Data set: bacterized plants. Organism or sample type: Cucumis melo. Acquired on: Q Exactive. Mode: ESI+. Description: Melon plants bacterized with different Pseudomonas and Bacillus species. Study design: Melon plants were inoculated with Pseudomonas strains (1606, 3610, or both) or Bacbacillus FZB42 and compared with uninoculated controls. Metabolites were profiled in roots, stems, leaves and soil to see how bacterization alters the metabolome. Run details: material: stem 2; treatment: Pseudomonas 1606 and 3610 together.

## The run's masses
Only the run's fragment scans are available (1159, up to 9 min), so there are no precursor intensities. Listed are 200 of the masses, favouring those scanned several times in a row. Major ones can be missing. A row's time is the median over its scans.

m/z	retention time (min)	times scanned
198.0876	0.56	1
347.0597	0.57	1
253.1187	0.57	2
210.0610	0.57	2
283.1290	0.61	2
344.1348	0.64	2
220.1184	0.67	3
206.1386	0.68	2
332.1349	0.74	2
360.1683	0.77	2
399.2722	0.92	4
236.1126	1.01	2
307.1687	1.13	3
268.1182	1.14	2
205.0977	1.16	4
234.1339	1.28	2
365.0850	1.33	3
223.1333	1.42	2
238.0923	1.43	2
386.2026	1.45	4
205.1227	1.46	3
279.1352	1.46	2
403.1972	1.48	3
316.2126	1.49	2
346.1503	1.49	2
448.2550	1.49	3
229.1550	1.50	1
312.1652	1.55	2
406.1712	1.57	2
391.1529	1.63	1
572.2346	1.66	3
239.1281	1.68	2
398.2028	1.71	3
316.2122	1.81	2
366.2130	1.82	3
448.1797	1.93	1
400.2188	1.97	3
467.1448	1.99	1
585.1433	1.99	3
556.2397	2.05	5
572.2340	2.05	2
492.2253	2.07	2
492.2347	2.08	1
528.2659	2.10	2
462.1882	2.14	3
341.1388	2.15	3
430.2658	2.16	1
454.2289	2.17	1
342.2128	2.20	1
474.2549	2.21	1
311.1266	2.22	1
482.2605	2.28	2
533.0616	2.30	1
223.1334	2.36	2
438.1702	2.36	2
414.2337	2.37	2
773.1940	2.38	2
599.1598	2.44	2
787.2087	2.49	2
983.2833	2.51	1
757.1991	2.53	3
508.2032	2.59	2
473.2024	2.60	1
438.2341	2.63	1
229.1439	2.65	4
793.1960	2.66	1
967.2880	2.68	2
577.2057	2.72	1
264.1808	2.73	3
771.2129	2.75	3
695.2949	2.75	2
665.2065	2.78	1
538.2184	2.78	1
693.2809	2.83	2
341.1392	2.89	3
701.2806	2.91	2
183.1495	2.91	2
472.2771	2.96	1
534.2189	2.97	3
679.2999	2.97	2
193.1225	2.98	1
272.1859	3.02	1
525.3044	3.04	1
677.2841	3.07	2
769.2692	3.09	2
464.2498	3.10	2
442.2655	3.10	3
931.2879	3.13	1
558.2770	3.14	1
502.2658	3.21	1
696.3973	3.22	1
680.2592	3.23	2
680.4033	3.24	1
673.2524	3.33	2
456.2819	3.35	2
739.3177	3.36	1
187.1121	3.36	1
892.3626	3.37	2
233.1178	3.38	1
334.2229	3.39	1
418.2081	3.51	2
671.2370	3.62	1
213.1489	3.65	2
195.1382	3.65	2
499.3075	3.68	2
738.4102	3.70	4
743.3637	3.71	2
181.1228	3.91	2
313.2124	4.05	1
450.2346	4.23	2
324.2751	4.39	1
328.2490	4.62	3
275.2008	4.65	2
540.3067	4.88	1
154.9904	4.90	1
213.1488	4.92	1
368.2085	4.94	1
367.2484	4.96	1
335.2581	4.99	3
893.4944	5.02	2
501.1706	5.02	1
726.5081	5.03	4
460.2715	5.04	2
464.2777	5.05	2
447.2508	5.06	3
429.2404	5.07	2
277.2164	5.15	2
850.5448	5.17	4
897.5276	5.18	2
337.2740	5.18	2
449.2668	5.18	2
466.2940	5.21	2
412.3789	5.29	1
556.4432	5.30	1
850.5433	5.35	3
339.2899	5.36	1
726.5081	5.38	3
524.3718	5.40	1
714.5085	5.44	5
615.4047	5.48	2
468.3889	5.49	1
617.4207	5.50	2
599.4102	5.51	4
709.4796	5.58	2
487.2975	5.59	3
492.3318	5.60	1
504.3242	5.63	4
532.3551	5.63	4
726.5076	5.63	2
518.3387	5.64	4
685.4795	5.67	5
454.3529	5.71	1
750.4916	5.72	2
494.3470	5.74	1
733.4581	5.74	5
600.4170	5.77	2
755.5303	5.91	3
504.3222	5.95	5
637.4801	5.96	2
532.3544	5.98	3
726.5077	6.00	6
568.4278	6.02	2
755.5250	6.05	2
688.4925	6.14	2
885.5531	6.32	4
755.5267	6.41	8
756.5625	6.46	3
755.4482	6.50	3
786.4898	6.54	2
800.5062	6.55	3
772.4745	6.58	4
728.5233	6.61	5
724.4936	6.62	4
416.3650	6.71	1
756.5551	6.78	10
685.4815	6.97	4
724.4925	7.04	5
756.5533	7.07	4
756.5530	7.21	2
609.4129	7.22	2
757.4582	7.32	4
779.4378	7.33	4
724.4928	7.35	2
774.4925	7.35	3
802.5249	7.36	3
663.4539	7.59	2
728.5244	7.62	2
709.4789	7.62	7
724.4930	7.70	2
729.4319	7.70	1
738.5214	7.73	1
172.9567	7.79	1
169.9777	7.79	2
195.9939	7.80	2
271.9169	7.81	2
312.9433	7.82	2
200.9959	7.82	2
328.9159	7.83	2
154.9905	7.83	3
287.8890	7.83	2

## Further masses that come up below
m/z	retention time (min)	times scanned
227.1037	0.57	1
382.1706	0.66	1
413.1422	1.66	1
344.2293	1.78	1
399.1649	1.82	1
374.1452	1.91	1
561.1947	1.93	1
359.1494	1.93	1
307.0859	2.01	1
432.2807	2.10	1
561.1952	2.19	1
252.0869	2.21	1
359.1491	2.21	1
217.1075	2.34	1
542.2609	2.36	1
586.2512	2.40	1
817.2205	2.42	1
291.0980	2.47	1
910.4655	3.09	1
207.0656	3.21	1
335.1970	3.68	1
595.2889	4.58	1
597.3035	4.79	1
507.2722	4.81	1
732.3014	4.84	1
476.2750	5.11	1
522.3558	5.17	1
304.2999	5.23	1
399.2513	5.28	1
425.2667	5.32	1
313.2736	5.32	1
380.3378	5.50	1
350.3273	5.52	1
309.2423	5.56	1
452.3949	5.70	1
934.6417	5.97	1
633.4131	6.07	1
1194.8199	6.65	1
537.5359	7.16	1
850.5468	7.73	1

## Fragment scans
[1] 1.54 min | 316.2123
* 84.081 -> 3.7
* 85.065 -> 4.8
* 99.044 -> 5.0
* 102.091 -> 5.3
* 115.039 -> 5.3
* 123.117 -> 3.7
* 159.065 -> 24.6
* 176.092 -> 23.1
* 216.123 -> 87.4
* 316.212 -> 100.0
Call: Tentatively COC(=O)CCC(=O)OCCN1C(C)(C)CC(O)CC1(C)C (C16H29NO5, [M+H]+). (p = 0.66).
Ranked candidates for C16H29NO5 [M+H]+: COC(=O)CCC(=O)OCCN1C(C)(C)CC(O)CC1(C)C 66%; C=C(CC(=O)OC)OOCCN1C(C)(C)CC(O)CC1(C)C 6%; COC(=O)CCC(=O)OCCN1C(C)(C)CCC(O)C1(C)C 3%; something else 25%
Annotated peaks: m/z 316.212 C16H30NO5+ (precursor); m/z 216.123 C10H18NO4+ (loss of C6H12O); m/z 176.092 C7H14NO4+ (loss of C9H16O); m/z 159.065 C7H11O4+ (loss of C9H19NO); m/z 123.117 C9H15+ (loss of C7H15NO5); m/z 115.039 C5H7O3+; m/z 102.091 C5H12NO+; m/z 99.044 C5H7O2+; m/z 85.065 C5H9O+; m/z 84.081 C5H10N+

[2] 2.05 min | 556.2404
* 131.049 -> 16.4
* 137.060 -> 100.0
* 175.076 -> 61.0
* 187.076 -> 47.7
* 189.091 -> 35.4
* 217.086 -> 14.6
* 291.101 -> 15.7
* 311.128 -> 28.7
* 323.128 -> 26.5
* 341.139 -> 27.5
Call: [M+NH4]+ of C26H34O12; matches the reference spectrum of COc1cc(C(O)C2COC(c3ccc(OC4OC(CO)C(O)C(O)C4O)c(OC)c3)C2CO)ccc1O. Regioisomers cannot be ruled out by MS2.
Annotated peaks: m/z 291.101 C19H15O3+; m/z 217.086 C13H13O3+; m/z 189.091 C12H13O2+; m/z 187.076 C12H11O2+; m/z 175.076 C11H11O2+; m/z 137.060 C8H9O2+

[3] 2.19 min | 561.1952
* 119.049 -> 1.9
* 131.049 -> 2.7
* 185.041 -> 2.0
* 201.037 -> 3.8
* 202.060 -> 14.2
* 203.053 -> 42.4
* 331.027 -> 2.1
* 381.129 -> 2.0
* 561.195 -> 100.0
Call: Tentatively COc1cc(C(OC2OC(CO)C(O)C(O)C2O)C(CO)Oc2ccc(C=CCO)cc2OC)ccc1O or a related isomer (C26H34O12, [M+Na]+). (p = 0.53).
Ranked candidates for C26H34O12 [M+Na]+: COc1cc(C(OC2OC(CO)C(O)C(O)C2O)C(CO)Oc2ccc(C=CCO)cc2OC)ccc1O 23%; COc1ccc(C(OC2OC(CO)C(O)C(O)C2O)C(CO)Oc2ccc(C=CCO)cc2OC)cc1O 10%; Citrusin A, COc1cc(C=CCO)ccc1OC(CO)C(O)c1ccc(OC2OC(CO)C(O)C(O)C2O)c(OC)c1 6%; COc1cc(C(O)C(COC2OC(CO)C(O)C(O)C2O)Oc2ccc(C=CCO)cc2OC)ccc1O 5%; something else 56%
Annotated peaks: m/z 561.195 C26H34NaO12+ (precursor); m/z 331.027 C10H12NaO11+; m/z 203.053 C6H12NaO6+; m/z 202.060 C10H11NaO3+•; m/z 201.037 C6H10NaO6+; m/z 185.041 C6H10NaO5+; m/z 131.049 C9H7O+; m/z 119.049 C8H7O+

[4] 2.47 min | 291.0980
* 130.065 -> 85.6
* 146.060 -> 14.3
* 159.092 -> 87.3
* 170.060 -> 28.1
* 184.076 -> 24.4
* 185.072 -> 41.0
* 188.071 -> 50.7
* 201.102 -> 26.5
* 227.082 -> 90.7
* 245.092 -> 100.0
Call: Tentatively Malonyltryptophan, O=C(O)CC(=O)NC(Cc1c[nH]c2ccccc12)C(=O)O (C14H14N2O5, [M+H]+). (p = 0.68).
Ranked candidates for C14H14N2O5 [M+H]+: Malonyltryptophan, O=C(O)CC(=O)NC(Cc1c[nH]c2ccccc12)C(=O)O 68%; something else 32%
Annotated peaks: m/z 245.092 C13H13N2O3+ (loss of CH2O2); m/z 227.082 C13H11N2O2+ (loss of CH2O2 + H2O); m/z 201.102 C12H13N2O+ (loss of C2H2O4); m/z 188.071 C11H10NO2+ (loss of C3H5NO3); m/z 185.072 C11H9N2O+ (loss of C3H6O4); m/z 184.076 C12H10NO+ (loss of C2H5NO4); m/z 170.060 C11H8NO+ (loss of C3H7NO4); m/z 159.092 C10H11N2+ (loss of C4H4O5); m/z 146.060 C9H8NO+ (loss of C5H7NO4); m/z 130.065 C9H8N+ (loss of C5H7NO5)

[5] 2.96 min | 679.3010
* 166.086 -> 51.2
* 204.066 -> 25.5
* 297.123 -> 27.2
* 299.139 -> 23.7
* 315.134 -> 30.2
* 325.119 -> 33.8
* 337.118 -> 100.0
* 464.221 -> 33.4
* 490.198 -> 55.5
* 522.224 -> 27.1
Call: Tentatively Hv-NCC-1, COC(=O)C1C(=O)c2c([nH]c(Cc3[nH]c(C=O)c(C)c3CCO)c2C)C1c1[nH]c(CC2NC(=O)C(C(O)CO)=C2C)c(C)c1CCC(=O)O (C35H42N4O10, [M+H]+). (p = 0.55).
Ranked candidates for C35H42N4O10 [M+H]+: Hv-NCC-1, COC(=O)C1C(=O)c2c([nH]c(Cc3[nH]c(C=O)c(C)c3CCO)c2C)C1c1[nH]c(CC2NC(=O)C(C(O)CO)=C2C)c(C)c1CCC(=O)O 55%; something else 45%
Annotated peaks: m/z 522.224 C28H32N3O7+ (loss of C7H11NO3); m/z 490.198 C27H28N3O6+ (loss of C8H15NO4); m/z 337.118 C19H17N2O4+; m/z 325.119 C18H17N2O4+; m/z 315.134 C17H19N2O4+; m/z 299.139 C17H19N2O3+; m/z 297.123 C17H17N2O3+; m/z 204.066 C11H10NO3+; m/z 166.086 C9H12NO2+

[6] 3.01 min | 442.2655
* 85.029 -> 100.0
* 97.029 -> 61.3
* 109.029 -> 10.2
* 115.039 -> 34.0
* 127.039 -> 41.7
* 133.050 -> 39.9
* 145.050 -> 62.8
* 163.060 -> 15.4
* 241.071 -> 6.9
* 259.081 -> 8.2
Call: Neutral formula C19H36O10 ([M+NH4]+); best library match 2-octoxy-6-[[(2S,3R,4S,5R)-3,4,5-trihydroxyoxan-2-yl]oxymethyl]oxane-3,4,5-triol, SMILES CCCCCCCCOC1OC(COC2OCC(O)C(O)C2O)C(O)C(O)C1O. No standard was run, so an isomer is possible.
Annotated peaks: m/z 241.071 C11H13O6+; m/z 163.060 C6H11O5+; m/z 145.050 C6H9O4+; m/z 133.050 C5H9O4+; m/z 127.039 C6H7O3+; m/z 115.039 C5H7O3+; m/z 109.029 C6H5O2+; m/z 97.029 C5H5O2+; m/z 85.029 C4H5O2+

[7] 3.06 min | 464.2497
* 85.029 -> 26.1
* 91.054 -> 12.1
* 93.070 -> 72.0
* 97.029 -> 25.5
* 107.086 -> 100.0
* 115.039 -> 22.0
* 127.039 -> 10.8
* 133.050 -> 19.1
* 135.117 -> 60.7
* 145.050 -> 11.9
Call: C21H34O10, [M+NH4]+: CC1(C)C2CC=C(COC3OC(COC4OCC(O)(CO)C4O)C(O)C(O)C3O)C1C2 or an isomer (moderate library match).
Annotated peaks: m/z 145.050 C6H9O4+; m/z 135.117 C10H15+; m/z 133.050 C5H9O4+; m/z 127.039 C6H7O3+; m/z 115.039 C5H7O3+; m/z 107.086 C8H11+; m/z 97.029 C5H5O2+; m/z 93.070 C7H9+; m/z 91.054 C7H7+; m/z 85.029 C4H5O2+

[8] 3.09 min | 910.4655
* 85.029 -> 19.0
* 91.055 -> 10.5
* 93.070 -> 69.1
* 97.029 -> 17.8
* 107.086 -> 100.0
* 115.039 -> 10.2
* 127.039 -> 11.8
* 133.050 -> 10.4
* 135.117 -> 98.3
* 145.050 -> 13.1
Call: Comes out with scan 7, and together they fit one molecule, C21H34O10, as [M+NH4]+ there and [2M+NH4]+ here. CC1(C)C2CC=C(COC3OC(COC4OCC(O)(CO)C4O)C(O)C(O)C3O)C1C2 or a close isomer (C21H34O10, [2M+NH4]+). Another ion of the same compound would help confirm this. (p = 0.91).
Annotated peaks: m/z 145.050 C6H9O4+; m/z 135.117 C10H15+; m/z 133.050 C5H9O4+; m/z 127.039 C6H7O3+; m/z 115.039 C5H7O3+; m/z 107.086 C8H11+; m/z 97.029 C5H5O2+; m/z 93.070 C7H9+; m/z 91.055 C7H7+; m/z 85.029 C4H5O2+

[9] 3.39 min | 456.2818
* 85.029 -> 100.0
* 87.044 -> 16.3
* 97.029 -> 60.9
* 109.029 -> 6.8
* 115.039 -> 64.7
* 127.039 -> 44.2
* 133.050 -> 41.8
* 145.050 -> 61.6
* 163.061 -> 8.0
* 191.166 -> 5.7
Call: Tentatively CCCCCCCCOC1OC(COC2OC(C)C(O)C(O)C2O)C(O)C(O)C1O or a related isomer (C20H38O10, [M+NH4]+). (p = 0.52). Class: Fatty Acyls.
Annotated peaks: m/z 163.061 C6H11O5+; m/z 145.050 C6H9O4+; m/z 133.050 C5H9O4+; m/z 127.039 C6H7O3+; m/z 115.039 C5H7O3+; m/z 109.029 C6H5O2+; m/z 97.029 C5H5O2+; m/z 87.044 C4H7O2+; m/z 85.029 C4H5O2+

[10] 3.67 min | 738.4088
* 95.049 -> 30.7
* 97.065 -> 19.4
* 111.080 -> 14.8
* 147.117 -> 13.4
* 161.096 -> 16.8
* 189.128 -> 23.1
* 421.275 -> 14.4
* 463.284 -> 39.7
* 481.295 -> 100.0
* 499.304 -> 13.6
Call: Level 3: C38H56O13 | [M+NH4]+ | Cucurbitacin B 2-O-beta-D-glucoside or isomer | CC(=O)OC(C)(C)C=CC(=O)C(C)(O)C1C(O)CC2(C)C3CC=C4C(CC(OC5OC(CO)C(O)C(O)C5O)C(=O)C4(C)C)C3(C)C(=O)CC12C.
Annotated peaks: m/z 481.295 C30H41O5+; m/z 421.275 C28H37O3+; m/z 189.128 C13H17O+; m/z 161.096 C11H13O+; m/z 147.117 C11H15+; m/z 111.080 C7H11O+; m/z 97.065 C6H9O+; m/z 95.049 C6H7O+

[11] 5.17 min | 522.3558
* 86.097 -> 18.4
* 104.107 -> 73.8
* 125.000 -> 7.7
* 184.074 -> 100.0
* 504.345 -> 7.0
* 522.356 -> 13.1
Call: [M+H]+ of LPC 18:1, C26H52NO7P (rule-based lipid annotation). Double-bond position and branching are not determined.
Annotated peaks: m/z 522.356 C26H53NO7P+ (precursor); m/z 504.345 C26H51NO6P+ (loss of H2O); m/z 184.074 C5H15NO4P+; m/z 125.000 C2H6O4P+; m/z 104.107 C5H14NO+; m/z 86.097 C5H12N+

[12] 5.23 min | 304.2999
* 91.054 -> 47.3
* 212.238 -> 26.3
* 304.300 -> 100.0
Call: Benzododecinium, CCCCCCCCCCCC[N+](C)(C)Cc1ccccc1 or a close isomer (C21H38N, [M]+). (p = 0.97).
Annotated peaks: m/z 304.300 C21H38N+ (precursor); m/z 212.238 C14H30N+ (loss of C7H8); m/z 91.054 C7H7+

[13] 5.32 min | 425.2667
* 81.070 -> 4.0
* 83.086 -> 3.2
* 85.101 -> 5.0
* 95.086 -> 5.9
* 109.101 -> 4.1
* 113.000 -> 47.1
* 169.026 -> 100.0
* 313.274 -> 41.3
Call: Tentatively CCCCCCCCCCCCCCCC(=O)OCC(O)COP(=O)(O)OC or a related isomer (C20H41O7P, [M+H]+). (p = 0.62).
Annotated peaks: m/z 313.274 C19H37O3+ (loss of CH5O4P); m/z 169.026 C4H10O5P+; m/z 113.000 CH6O4P+; m/z 109.101 C8H13+; m/z 95.086 C7H11+; m/z 85.101 C6H13+; m/z 81.070 C6H9+

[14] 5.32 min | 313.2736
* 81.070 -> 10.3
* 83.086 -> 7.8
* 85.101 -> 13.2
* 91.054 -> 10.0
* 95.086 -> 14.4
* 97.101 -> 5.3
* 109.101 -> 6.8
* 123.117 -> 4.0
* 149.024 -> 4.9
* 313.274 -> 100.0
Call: Probably MG 16:0, C19H38O4, as [M+H-H2O]+. (p = 0.76).
Annotated peaks: m/z 313.274 C19H37O3+ (precursor); m/z 123.117 C9H15+ (loss of C10H22O3); m/z 109.101 C8H13+; m/z 97.101 C7H13+; m/z 95.086 C7H11+; m/z 91.054 C7H7+; m/z 85.101 C6H13+; m/z 83.086 C6H11+; m/z 81.070 C6H9+

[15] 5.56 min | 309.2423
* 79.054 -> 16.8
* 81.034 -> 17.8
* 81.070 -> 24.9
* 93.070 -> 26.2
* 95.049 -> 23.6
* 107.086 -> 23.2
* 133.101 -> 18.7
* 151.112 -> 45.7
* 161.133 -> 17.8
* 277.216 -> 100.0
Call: Probably FA 18:3;O methyl ester, C19H32O3, as [M+H]+. (p = 0.75).
Annotated peaks: m/z 277.216 C18H29O2+ (loss of CH4O); m/z 161.133 C12H17+ (loss of C7H16O3); m/z 151.112 C10H15O+ (loss of C9H18O2); m/z 133.101 C10H13+ (loss of C9H20O3); m/z 107.086 C8H11+; m/z 95.049 C6H7O+; m/z 93.070 C7H9+; m/z 81.070 C6H9+; m/z 81.034 C5H5O+; m/z 79.054 C6H7+

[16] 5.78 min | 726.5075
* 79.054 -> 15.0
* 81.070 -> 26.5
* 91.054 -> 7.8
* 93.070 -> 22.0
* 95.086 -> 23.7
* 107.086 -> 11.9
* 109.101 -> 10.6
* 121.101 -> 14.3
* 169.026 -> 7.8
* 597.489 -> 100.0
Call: Tentatively CCC=CCC=CCC=CCCCCCCCC(=O)OC(COC(=O)CCCCCCCC=CCC=CCCCCC)COP(=O)(O)OC or a related isomer (C40H69O8P, [M+NH4]+). (p = 0.66). Class: Glycerophospholipids.
Annotated peaks: m/z 597.489 C39H65O4+; m/z 169.026 C4H10O5P+; m/z 121.101 C9H13+; m/z 109.101 C8H13+; m/z 107.086 C8H11+; m/z 95.086 C7H11+; m/z 93.070 C7H9+; m/z 91.054 C7H7+; m/z 81.070 C6H9+; m/z 79.054 C6H7+

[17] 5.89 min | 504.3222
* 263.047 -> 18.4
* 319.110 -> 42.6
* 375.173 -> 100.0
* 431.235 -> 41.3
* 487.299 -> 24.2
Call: Tentatively CC(C)(C)c1cc2c(c(C(C)(C)C)c1)OP(=O)(O)Oc1c(cc(C(C)(C)C)cc1C(C)(C)C)C2 (C29H43O4P, [M+NH4]+). (p = 0.63).
Ranked candidates for C29H43O4P [M+NH4]+: CC(C)(C)c1cc2c(c(C(C)(C)C)c1)OP(=O)(O)Oc1c(cc(C(C)(C)C)cc1C(C)(C)C)C2 63%; something else 37%
Annotated peaks: m/z 487.299 C29H44O4P+ (loss of NH3); m/z 431.235 C25H36O4P+ (loss of C4H11N); m/z 375.173 C21H28O4P+ (loss of C8H19N); m/z 319.110 C17H20O4P+ (loss of C12H27N); m/z 263.047 C13H12O4P+

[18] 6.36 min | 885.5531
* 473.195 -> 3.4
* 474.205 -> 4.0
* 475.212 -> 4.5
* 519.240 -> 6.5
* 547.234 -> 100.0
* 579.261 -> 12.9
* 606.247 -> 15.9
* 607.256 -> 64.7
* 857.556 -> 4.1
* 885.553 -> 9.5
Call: Tentatively Pheophytin-b, C=Cc1c(C)c2cc3nc(c4c5[nH]c(cc6nc(cc1[nH]2)C(C=O)=C6CC)c(C)c5C(=O)C4C(=O)OC)C(CCC(=O)OCC=C(C)CCCC(C)CCCC(C)CCCC(C)C)C3C or a related isomer (C55H72N4O6, [M+H]+). (p = 0.66).
Annotated peaks: m/z 885.553 C55H73N4O6+ (precursor); m/z 857.556 C54H73N4O5+ (loss of CO); m/z 607.256 C35H35N4O6+; m/z 606.247 C35H34N4O6+•; m/z 579.261 C34H35N4O5+; m/z 547.234 C33H31N4O4+; m/z 519.240 C32H31N4O3+

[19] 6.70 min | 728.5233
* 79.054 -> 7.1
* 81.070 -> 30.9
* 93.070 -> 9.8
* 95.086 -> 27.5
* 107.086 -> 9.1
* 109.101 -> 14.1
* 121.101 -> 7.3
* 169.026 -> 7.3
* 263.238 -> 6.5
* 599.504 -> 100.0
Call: [M+NH4]+ of C40H71O8P; probably CCCCCC=CCC=CCCCCCCCC(=O)OCC(COP(=O)(O)OC)OC(=O)CCCCCCCC=CCC=CCCCCC or a near isomer. (p = 0.74).
Annotated peaks: m/z 599.504 C39H67O4+; m/z 263.238 C18H31O+; m/z 169.026 C4H10O5P+; m/z 121.101 C9H13+; m/z 109.101 C8H13+; m/z 107.086 C8H11+; m/z 95.086 C7H11+; m/z 93.070 C7H9+; m/z 81.070 C6H9+; m/z 79.054 C6H7+

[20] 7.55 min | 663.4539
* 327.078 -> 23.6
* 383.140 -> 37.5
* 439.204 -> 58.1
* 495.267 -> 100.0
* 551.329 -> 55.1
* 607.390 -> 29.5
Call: C42H63O4P, seen as [M+H]+. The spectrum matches Tris(2,4-di-tert-butylphenyl)phosphate, CC(C)(C)c1ccc(OP(=O)(Oc2ccc(C(C)(C)C)cc2C(C)(C)C)Oc2ccc(C(C)(C)C)cc2C(C)(C)C)c(C(C)(C)C)c1 (MSI level 2). No standard was run, so an isomer is possible.
Annotated peaks: m/z 607.390 C38H56O4P+ (loss of C4H8); m/z 551.329 C34H48O4P+ (loss of C8H16); m/z 495.267 C30H40O4P+ (loss of C12H24); m/z 439.204 C26H32O4P+; m/z 383.140 C22H24O4P+

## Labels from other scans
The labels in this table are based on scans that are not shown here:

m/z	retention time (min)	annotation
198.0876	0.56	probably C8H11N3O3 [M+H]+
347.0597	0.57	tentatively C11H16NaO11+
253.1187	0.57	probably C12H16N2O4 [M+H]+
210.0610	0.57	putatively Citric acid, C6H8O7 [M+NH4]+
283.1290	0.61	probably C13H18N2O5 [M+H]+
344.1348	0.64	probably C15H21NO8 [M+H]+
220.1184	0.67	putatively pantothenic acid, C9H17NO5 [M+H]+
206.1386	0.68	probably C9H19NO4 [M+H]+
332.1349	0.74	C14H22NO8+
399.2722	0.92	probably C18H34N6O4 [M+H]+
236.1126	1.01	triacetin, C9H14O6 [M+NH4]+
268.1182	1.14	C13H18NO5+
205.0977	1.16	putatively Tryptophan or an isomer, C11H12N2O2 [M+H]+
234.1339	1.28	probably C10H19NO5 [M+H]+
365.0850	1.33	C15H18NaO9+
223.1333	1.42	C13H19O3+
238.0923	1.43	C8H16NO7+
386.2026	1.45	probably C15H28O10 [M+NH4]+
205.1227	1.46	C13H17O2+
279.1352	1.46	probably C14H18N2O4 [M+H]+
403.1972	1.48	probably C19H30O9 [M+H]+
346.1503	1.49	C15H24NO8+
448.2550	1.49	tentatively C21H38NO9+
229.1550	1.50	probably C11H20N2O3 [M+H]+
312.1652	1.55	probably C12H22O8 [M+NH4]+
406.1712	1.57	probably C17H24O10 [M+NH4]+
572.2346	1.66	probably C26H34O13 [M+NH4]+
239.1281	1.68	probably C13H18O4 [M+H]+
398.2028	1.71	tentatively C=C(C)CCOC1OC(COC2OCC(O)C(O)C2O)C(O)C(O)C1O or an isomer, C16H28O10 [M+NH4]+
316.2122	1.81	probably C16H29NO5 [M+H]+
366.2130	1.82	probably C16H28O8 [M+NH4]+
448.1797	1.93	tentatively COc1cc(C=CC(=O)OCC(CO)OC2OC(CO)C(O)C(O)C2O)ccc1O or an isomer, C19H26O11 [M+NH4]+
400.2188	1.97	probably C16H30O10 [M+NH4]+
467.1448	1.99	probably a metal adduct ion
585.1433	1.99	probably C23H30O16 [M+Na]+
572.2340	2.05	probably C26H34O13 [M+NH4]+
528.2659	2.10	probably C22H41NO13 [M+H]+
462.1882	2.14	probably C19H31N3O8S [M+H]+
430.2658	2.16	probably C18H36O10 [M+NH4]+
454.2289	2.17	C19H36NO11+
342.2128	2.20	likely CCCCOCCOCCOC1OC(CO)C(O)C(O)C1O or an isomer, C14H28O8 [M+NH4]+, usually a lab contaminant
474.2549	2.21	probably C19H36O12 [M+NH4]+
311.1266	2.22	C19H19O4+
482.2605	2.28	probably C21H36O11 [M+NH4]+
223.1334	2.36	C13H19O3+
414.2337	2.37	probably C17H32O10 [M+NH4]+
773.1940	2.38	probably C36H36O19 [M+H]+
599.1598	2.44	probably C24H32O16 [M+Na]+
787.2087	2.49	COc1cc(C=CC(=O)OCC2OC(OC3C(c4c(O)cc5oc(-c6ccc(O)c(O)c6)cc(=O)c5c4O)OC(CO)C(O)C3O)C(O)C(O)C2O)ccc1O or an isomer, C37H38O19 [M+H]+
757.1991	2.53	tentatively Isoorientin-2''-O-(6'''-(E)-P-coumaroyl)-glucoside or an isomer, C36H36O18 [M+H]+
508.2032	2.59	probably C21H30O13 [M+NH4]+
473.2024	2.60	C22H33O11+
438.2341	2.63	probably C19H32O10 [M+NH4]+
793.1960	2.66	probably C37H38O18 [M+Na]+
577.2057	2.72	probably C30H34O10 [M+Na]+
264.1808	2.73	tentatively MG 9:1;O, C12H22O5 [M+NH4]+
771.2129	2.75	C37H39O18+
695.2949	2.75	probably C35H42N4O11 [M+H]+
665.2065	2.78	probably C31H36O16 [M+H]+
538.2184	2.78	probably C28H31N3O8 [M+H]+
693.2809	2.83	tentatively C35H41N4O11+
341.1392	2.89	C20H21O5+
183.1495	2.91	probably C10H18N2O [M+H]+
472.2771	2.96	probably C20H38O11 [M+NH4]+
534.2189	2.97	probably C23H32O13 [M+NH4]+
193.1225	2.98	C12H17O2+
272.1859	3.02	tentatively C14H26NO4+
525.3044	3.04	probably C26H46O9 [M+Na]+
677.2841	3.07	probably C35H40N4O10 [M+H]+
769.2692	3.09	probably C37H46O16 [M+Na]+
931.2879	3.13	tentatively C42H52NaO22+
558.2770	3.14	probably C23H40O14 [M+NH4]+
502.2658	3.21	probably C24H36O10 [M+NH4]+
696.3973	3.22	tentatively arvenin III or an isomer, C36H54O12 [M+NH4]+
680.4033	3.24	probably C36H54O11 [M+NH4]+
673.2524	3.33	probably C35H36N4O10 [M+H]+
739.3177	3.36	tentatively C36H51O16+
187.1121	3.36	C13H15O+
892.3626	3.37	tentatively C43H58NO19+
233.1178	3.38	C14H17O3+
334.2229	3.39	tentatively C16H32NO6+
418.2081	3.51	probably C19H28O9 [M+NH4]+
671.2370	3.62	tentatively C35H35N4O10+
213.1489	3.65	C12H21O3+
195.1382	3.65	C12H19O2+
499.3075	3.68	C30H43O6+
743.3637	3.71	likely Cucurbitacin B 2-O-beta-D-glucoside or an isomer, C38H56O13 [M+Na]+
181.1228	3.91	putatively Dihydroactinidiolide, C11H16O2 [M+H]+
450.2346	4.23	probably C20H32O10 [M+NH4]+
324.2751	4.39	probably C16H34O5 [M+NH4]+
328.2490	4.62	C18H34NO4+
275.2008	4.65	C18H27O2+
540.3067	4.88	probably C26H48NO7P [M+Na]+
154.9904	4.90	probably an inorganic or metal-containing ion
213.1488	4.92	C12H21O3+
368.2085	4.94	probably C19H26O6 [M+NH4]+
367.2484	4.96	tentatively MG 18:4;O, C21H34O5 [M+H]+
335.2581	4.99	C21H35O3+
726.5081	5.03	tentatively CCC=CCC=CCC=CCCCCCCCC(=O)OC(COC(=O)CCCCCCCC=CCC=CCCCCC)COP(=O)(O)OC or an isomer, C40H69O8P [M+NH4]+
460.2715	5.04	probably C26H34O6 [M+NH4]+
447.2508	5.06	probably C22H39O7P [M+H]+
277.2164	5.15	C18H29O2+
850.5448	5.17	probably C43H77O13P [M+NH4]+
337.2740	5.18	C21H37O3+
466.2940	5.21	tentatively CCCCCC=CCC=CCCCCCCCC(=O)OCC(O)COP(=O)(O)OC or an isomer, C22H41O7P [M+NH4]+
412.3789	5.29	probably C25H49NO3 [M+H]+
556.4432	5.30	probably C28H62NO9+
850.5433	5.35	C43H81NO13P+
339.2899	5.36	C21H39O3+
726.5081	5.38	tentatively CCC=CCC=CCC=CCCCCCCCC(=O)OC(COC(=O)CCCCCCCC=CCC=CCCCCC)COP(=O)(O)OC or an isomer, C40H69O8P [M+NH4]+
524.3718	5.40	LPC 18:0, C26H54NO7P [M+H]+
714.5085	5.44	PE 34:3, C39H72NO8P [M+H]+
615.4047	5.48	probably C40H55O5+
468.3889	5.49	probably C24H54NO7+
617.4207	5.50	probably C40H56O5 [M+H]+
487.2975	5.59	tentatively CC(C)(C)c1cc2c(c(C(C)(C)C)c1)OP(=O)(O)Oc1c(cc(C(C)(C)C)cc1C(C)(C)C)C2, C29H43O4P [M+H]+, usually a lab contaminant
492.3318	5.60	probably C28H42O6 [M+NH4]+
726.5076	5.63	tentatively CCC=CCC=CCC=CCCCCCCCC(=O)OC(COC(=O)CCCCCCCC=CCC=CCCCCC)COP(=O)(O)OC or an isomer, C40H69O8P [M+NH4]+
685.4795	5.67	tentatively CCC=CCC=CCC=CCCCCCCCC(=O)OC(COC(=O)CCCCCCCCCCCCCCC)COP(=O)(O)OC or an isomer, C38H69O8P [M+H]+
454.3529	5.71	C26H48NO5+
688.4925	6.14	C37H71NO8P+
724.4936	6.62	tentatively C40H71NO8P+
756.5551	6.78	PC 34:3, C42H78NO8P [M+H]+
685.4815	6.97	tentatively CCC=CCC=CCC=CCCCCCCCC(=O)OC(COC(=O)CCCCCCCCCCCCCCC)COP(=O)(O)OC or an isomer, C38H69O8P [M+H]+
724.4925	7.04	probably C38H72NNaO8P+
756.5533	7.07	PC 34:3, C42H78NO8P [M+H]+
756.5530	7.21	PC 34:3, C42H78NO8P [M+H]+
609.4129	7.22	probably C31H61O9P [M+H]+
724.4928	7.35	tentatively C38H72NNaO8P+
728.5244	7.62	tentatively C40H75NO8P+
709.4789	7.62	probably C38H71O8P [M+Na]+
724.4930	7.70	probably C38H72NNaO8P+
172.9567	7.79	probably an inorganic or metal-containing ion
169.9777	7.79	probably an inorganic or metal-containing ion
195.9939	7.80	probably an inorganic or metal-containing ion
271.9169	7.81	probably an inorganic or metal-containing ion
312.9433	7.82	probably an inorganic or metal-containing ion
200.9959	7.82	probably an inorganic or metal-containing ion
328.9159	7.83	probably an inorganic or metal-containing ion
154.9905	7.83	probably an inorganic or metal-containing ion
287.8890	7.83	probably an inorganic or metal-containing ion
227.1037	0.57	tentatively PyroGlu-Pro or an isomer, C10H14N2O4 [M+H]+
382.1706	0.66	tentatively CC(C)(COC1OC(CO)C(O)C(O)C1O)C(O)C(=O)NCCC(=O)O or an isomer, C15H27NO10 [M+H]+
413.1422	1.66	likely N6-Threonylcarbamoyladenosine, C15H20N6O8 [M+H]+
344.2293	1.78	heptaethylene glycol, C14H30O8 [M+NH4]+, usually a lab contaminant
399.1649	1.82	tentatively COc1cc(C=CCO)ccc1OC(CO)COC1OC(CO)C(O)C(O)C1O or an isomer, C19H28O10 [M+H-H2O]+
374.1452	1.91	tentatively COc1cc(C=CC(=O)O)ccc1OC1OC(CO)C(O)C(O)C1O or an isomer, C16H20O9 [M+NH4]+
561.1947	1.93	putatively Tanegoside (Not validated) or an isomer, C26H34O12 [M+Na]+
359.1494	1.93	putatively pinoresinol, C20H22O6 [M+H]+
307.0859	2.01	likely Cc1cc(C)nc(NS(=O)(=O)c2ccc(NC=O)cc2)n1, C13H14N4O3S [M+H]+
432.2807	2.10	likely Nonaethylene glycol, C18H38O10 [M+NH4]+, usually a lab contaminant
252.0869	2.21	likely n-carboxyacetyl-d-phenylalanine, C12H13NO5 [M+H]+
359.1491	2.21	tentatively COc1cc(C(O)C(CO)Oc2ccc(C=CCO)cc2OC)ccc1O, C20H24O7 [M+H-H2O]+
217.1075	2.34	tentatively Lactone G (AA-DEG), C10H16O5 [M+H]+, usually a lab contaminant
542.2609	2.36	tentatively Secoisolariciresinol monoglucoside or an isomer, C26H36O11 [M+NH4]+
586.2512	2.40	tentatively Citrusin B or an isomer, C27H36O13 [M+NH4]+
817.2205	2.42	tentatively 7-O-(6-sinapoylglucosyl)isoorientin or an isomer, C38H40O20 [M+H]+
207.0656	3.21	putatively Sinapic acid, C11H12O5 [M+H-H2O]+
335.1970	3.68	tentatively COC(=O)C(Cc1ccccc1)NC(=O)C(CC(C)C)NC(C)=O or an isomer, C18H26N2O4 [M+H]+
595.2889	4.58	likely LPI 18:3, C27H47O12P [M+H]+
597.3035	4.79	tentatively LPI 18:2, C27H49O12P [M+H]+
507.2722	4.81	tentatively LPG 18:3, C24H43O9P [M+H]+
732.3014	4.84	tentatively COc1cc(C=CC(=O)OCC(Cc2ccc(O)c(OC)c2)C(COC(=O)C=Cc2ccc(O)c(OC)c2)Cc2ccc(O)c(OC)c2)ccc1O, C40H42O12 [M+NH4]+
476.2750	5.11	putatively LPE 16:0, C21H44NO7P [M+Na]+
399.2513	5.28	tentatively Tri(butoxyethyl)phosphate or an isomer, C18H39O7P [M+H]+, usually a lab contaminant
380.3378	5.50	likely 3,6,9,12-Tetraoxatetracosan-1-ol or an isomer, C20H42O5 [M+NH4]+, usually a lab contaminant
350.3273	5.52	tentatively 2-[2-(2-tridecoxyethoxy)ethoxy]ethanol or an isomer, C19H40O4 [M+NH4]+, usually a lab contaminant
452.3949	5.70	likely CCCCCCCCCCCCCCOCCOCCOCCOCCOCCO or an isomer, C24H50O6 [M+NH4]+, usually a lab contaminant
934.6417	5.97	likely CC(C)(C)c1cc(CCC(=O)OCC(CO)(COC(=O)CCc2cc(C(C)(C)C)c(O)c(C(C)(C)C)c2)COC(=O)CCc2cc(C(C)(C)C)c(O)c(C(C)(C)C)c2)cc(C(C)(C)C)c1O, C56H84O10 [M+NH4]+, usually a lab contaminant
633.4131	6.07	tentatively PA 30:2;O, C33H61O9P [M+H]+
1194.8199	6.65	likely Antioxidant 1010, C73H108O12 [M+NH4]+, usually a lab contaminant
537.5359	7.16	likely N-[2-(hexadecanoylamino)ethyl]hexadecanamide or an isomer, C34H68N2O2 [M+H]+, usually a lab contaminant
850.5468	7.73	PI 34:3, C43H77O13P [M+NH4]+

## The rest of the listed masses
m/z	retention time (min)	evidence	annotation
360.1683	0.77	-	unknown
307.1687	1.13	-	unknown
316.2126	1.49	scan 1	tentatively COC(=O)CCC(=O)OCCN1C(C)(C)CC(O)CC1(C)C, C16H29NO5 [M+H]+, usually a lab contaminant
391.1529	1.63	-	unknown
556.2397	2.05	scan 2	putatively COc1cc(C(O)C2COC(c3ccc(OC4OC(CO)C(O)C(O)C4O)c(OC)c3)C2CO)ccc1O or an isomer, C26H34O12 [M+NH4]+
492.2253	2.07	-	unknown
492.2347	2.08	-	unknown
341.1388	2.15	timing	probably [M+H-2H2O]+ of the molecule that gives 359.1491 (tentatively COc1cc(C(O)C(CO)Oc2ccc(C=CCO)cc2OC)ccc1O)
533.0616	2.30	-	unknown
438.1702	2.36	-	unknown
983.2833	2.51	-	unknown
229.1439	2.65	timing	probably [M+H-H2O]+ of the molecule that gives 264.1808 (tentatively MG 9:1;O)
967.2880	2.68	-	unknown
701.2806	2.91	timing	probably [M+Na]+ of the molecule that gives 679.2999 (tentatively Hv-NCC-1)
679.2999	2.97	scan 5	tentatively Hv-NCC-1, C35H42N4O10 [M+H]+
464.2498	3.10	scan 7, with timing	probably [M+NH4]+ of the molecule that gives 910.4655 (C21H34O10)
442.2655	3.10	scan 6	putatively 2-octoxy-6-[[(2S,3R,4S,5R)-3,4,5-trihydroxyoxan-2-yl]oxymethyl]oxane-3,4,5-triol or an isomer, C19H36O10 [M+NH4]+
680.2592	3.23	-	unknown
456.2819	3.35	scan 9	tentatively CCCCCCCCOC1OC(COC2OC(C)C(O)C(O)C2O)C(O)C(O)C1O or an isomer, C20H38O10 [M+NH4]+
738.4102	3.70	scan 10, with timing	probably [M+NH4]+ of the molecule that gives 743.3637 (likely Cucurbitacin B 2-O-beta-D-glucoside or an isomer)
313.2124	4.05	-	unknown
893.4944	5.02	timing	probably [2M+H]+ of the molecule that gives 447.2508 (C22H39O7P)
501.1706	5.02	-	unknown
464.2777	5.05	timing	probably [M+NH4]+ of the molecule that gives 447.2508 (C22H39O7P)
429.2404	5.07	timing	probably [M+H-H2O]+ of the molecule that gives 447.2508 (C22H39O7P)
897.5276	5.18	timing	probably [2M+H]+ of the molecule that gives 466.2940 (tentatively CCCCCC=CCC=CCCCCCCCC(=O)OCC(O)COP(=O)(O)OC or an isomer)
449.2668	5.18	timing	probably [M+H]+ of the molecule that gives 466.2940 (tentatively CCCCCC=CCC=CCCCCCCCC(=O)OCC(O)COP(=O)(O)OC or an isomer)
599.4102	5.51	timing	probably [M+H-H2O]+ of the molecule that gives 617.4207 (C40H56O5)
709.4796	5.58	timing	probably [M+H]+ of the molecule that gives 726.5076 (C40H69O8P)
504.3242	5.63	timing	probably [M+NH4]+ of the molecule that gives 487.2975 (C29H43O4P), usually a lab contaminant
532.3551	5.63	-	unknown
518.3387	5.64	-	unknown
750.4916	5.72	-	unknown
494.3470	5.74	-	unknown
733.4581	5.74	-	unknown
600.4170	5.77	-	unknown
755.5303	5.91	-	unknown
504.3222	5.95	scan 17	tentatively CC(C)(C)c1cc2c(c(C(C)(C)C)c1)OP(=O)(O)Oc1c(cc(C(C)(C)C)cc1C(C)(C)C)C2, C29H43O4P [M+NH4]+, usually a lab contaminant
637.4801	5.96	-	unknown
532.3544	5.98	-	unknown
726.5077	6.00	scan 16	tentatively CCC=CCC=CCC=CCCCCCCCC(=O)OC(COC(=O)CCCCCCCC=CCC=CCCCCC)COP(=O)(O)OC or an isomer, C40H69O8P [M+NH4]+
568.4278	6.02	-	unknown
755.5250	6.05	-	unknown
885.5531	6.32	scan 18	tentatively Pheophytin-b or an isomer, C55H72N4O6 [M+H]+
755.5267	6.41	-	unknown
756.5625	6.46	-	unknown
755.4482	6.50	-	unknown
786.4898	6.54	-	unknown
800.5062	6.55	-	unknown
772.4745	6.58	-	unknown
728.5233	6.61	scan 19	likely CCCCCC=CCC=CCCCCCCCC(=O)OCC(COP(=O)(O)OC)OC(=O)CCCCCCCC=CCC=CCCCCC or an isomer, C40H71O8P [M+NH4]+
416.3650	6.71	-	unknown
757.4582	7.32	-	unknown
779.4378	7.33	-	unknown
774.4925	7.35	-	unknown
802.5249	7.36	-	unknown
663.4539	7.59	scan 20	putatively Tris(2,4-di-tert-butylphenyl)phosphate, C42H63O4P [M+H]+, usually a lab contaminant
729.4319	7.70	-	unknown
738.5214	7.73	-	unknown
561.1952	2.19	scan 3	tentatively COc1cc(C(OC2OC(CO)C(O)C(O)C2O)C(CO)Oc2ccc(C=CCO)cc2OC)ccc1O or an isomer, C26H34O12 [M+Na]+
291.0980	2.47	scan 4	tentatively Malonyltryptophan, C14H14N2O5 [M+H]+
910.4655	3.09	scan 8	likely CC1(C)C2CC=C(COC3OC(COC4OCC(O)(CO)C4O)C(O)C(O)C3O)C1C2 or an isomer, C21H34O10 [2M+NH4]+
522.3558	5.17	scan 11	LPC 18:1, C26H52NO7P [M+H]+
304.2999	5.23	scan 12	Benzododecinium or an isomer, C21H38N [M]+, usually a lab contaminant
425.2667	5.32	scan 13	tentatively CCCCCCCCCCCCCCCC(=O)OCC(O)COP(=O)(O)OC or an isomer, C20H41O7P [M+H]+
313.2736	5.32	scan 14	likely MG 16:0, C19H38O4 [M+H-H2O]+
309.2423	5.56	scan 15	likely FA 18:3;O methyl ester, C19H32O3 [M+H]+

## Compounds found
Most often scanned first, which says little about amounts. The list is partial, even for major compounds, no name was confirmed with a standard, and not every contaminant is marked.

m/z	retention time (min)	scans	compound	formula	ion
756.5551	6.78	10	PC 34:3	C42H78NO8P	[M+H]+
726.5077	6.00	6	tentatively CCC=CCC=CCC=CCCCCCCCC(=O)OC(COC(=O)CCCCCCCC=CCC=CCCCCC)COP(=O)(O)OC or an isomer	C40H69O8P	[M+NH4]+
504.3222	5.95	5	tentatively CC(C)(C)c1cc2c(c(C(C)(C)C)c1)OP(=O)(O)Oc1c(cc(C(C)(C)C)cc1C(C)(C)C)C2, usually a lab contaminant	C29H43O4P	[M+NH4]+
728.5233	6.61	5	likely CCCCCC=CCC=CCCCCCCCC(=O)OCC(COP(=O)(O)OC)OC(=O)CCCCCCCC=CCC=CCCCCC or an isomer	C40H71O8P	[M+NH4]+
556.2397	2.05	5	putatively COc1cc(C(O)C2COC(c3ccc(OC4OC(CO)C(O)C(O)C4O)c(OC)c3)C2CO)ccc1O or an isomer	C26H34O12	[M+NH4]+
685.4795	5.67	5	tentatively CCC=CCC=CCC=CCCCCCCCC(=O)OC(COC(=O)CCCCCCCCCCCCCCC)COP(=O)(O)OC or an isomer	C38H69O8P	[M+H]+
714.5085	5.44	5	PE 34:3	C39H72NO8P	[M+H]+
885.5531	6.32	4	tentatively Pheophytin-b or an isomer	C55H72N4O6	[M+H]+
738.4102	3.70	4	likely Cucurbitacin B 2-O-beta-D-glucoside or an isomer	C38H56O13	probably [M+NH4]+
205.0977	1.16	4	putatively Tryptophan or an isomer	C11H12N2O2	[M+H]+
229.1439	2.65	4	tentatively MG 9:1;O	C12H22O5	probably [M+H-H2O]+
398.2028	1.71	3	tentatively C=C(C)CCOC1OC(COC2OCC(O)C(O)C2O)C(O)C(O)C1O or an isomer	C16H28O10	[M+NH4]+
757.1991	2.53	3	tentatively Isoorientin-2''-O-(6'''-(E)-P-coumaroyl)-glucoside or an isomer	C36H36O18	[M+H]+
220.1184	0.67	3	putatively pantothenic acid	C9H17NO5	[M+H]+
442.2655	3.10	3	putatively 2-octoxy-6-[[(2S,3R,4S,5R)-3,4,5-trihydroxyoxan-2-yl]oxymethyl]oxane-3,4,5-triol or an isomer	C19H36O10	[M+NH4]+
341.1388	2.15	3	tentatively COc1cc(C(O)C(CO)Oc2ccc(C=CCO)cc2OC)ccc1O	C20H24O7	probably [M+H-2H2O]+
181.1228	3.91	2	putatively Dihydroactinidiolide	C11H16O2	[M+H]+
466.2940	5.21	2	tentatively CCCCCC=CCC=CCCCCCCCC(=O)OCC(O)COP(=O)(O)OC or an isomer	C22H41O7P	[M+NH4]+
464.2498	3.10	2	likely CC1(C)C2CC=C(COC3OC(COC4OCC(O)(CO)C4O)C(O)C(O)C3O)C1C2 or an isomer	C21H34O10	probably [M+NH4]+
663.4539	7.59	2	putatively Tris(2,4-di-tert-butylphenyl)phosphate, usually a lab contaminant	C42H63O4P	[M+H]+
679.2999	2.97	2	tentatively Hv-NCC-1	C35H42N4O10	[M+H]+
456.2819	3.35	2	tentatively CCCCCCCCOC1OC(COC2OC(C)C(O)C(O)C2O)C(O)C(O)C1O or an isomer	C20H38O10	[M+NH4]+
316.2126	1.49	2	tentatively COC(=O)CCC(=O)OCCN1C(C)(C)CC(O)CC1(C)C, usually a lab contaminant	C16H29NO5	[M+H]+
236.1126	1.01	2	triacetin	C9H14O6	[M+NH4]+
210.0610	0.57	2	putatively Citric acid	C6H8O7	[M+NH4]+
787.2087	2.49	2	COc1cc(C=CC(=O)OCC2OC(OC3C(c4c(O)cc5oc(-c6ccc(O)c(O)c6)cc(=O)c5c4O)OC(CO)C(O)C3O)C(O)C(O)C2O)ccc1O or an isomer	C37H38O19	[M+H]+
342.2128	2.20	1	likely CCCCOCCOCCOC1OC(CO)C(O)C(O)C1O or an isomer, usually a lab contaminant	C14H28O8	[M+NH4]+
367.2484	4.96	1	tentatively MG 18:4;O	C21H34O5	[M+H]+
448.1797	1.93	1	tentatively COc1cc(C=CC(=O)OCC(CO)OC2OC(CO)C(O)C(O)C2O)ccc1O or an isomer	C19H26O11	[M+NH4]+
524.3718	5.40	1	LPC 18:0	C26H54NO7P	[M+H]+
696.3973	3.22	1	tentatively arvenin III or an isomer	C36H54O12	[M+NH4]+
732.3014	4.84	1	tentatively COc1cc(C=CC(=O)OCC(Cc2ccc(O)c(OC)c2)C(COC(=O)C=Cc2ccc(O)c(OC)c2)Cc2ccc(O)c(OC)c2)ccc1O	C40H42O12	[M+NH4]+
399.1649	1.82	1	tentatively COc1cc(C=CCO)ccc1OC(CO)COC1OC(CO)C(O)C(O)C1O or an isomer	C19H28O10	[M+H-H2O]+
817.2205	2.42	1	tentatively 7-O-(6-sinapoylglucosyl)isoorientin or an isomer	C38H40O20	[M+H]+
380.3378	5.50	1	likely 3,6,9,12-Tetraoxatetracosan-1-ol or an isomer, usually a lab contaminant	C20H42O5	[M+NH4]+
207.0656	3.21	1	putatively Sinapic acid	C11H12O5	[M+H-H2O]+
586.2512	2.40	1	tentatively Citrusin B or an isomer	C27H36O13	[M+NH4]+
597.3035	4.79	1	tentatively LPI 18:2	C27H49O12P	[M+H]+
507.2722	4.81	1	tentatively LPG 18:3	C24H43O9P	[M+H]+
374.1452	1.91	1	tentatively COc1cc(C=CC(=O)O)ccc1OC1OC(CO)C(O)C(O)C1O or an isomer	C16H20O9	[M+NH4]+
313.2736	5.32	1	likely MG 16:0	C19H38O4	[M+H-H2O]+
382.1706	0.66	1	tentatively CC(C)(COC1OC(CO)C(O)C(O)C1O)C(O)C(=O)NCCC(=O)O or an isomer	C15H27NO10	[M+H]+
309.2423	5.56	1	likely FA 18:3;O methyl ester	C19H32O3	[M+H]+
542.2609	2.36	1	tentatively Secoisolariciresinol monoglucoside or an isomer	C26H36O11	[M+NH4]+
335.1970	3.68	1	tentatively COC(=O)C(Cc1ccccc1)NC(=O)C(CC(C)C)NC(C)=O or an isomer	C18H26N2O4	[M+H]+
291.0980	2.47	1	tentatively Malonyltryptophan	C14H14N2O5	[M+H]+
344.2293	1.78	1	heptaethylene glycol, usually a lab contaminant	C14H30O8	[M+NH4]+
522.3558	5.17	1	LPC 18:1	C26H52NO7P	[M+H]+
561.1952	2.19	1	tentatively COc1cc(C(OC2OC(CO)C(O)C(O)C2O)C(CO)Oc2ccc(C=CCO)cc2OC)ccc1O or an isomer	C26H34O12	[M+Na]+
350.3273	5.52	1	tentatively 2-[2-(2-tridecoxyethoxy)ethoxy]ethanol or an isomer, usually a lab contaminant	C19H40O4	[M+NH4]+
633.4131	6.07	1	tentatively PA 30:2;O	C33H61O9P	[M+H]+
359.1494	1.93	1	putatively pinoresinol	C20H22O6	[M+H]+
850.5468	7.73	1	PI 34:3	C43H77O13P	[M+NH4]+
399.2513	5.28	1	tentatively Tri(butoxyethyl)phosphate or an isomer, usually a lab contaminant	C18H39O7P	[M+H]+
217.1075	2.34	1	tentatively Lactone G (AA-DEG), usually a lab contaminant	C10H16O5	[M+H]+
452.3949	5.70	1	likely CCCCCCCCCCCCCCOCCOCCOCCOCCOCCO or an isomer, usually a lab contaminant	C24H50O6	[M+NH4]+
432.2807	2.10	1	likely Nonaethylene glycol, usually a lab contaminant	C18H38O10	[M+NH4]+
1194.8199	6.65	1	likely Antioxidant 1010, usually a lab contaminant	C73H108O12	[M+NH4]+
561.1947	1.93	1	putatively Tanegoside (Not validated) or an isomer	C26H34O12	[M+Na]+
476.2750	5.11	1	putatively LPE 16:0	C21H44NO7P	[M+Na]+
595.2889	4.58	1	likely LPI 18:3	C27H47O12P	[M+H]+
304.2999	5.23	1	Benzododecinium or an isomer, usually a lab contaminant	C21H38N	[M]+
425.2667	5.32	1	tentatively CCCCCCCCCCCCCCCC(=O)OCC(O)COP(=O)(O)OC or an isomer	C20H41O7P	[M+H]+
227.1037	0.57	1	tentatively PyroGlu-Pro or an isomer	C10H14N2O4	[M+H]+
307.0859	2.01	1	likely Cc1cc(C)nc(NS(=O)(=O)c2ccc(NC=O)cc2)n1	C13H14N4O3S	[M+H]+
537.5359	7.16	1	likely N-[2-(hexadecanoylamino)ethyl]hexadecanamide or an isomer, usually a lab contaminant	C34H68N2O2	[M+H]+
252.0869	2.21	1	likely n-carboxyacetyl-d-phenylalanine	C12H13NO5	[M+H]+
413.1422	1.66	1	likely N6-Threonylcarbamoyladenosine	C15H20N6O8	[M+H]+
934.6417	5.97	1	likely CC(C)(C)c1cc(CCC(=O)OCC(CO)(COC(=O)CCc2cc(C(C)(C)C)c(O)c(C(C)(C)C)c2)COC(=O)CCc2cc(C(C)(C)C)c(O)c(C(C)(C)C)c2)cc(C(C)(C)C)c1O, usually a lab contaminant	C56H84O10	[M+NH4]+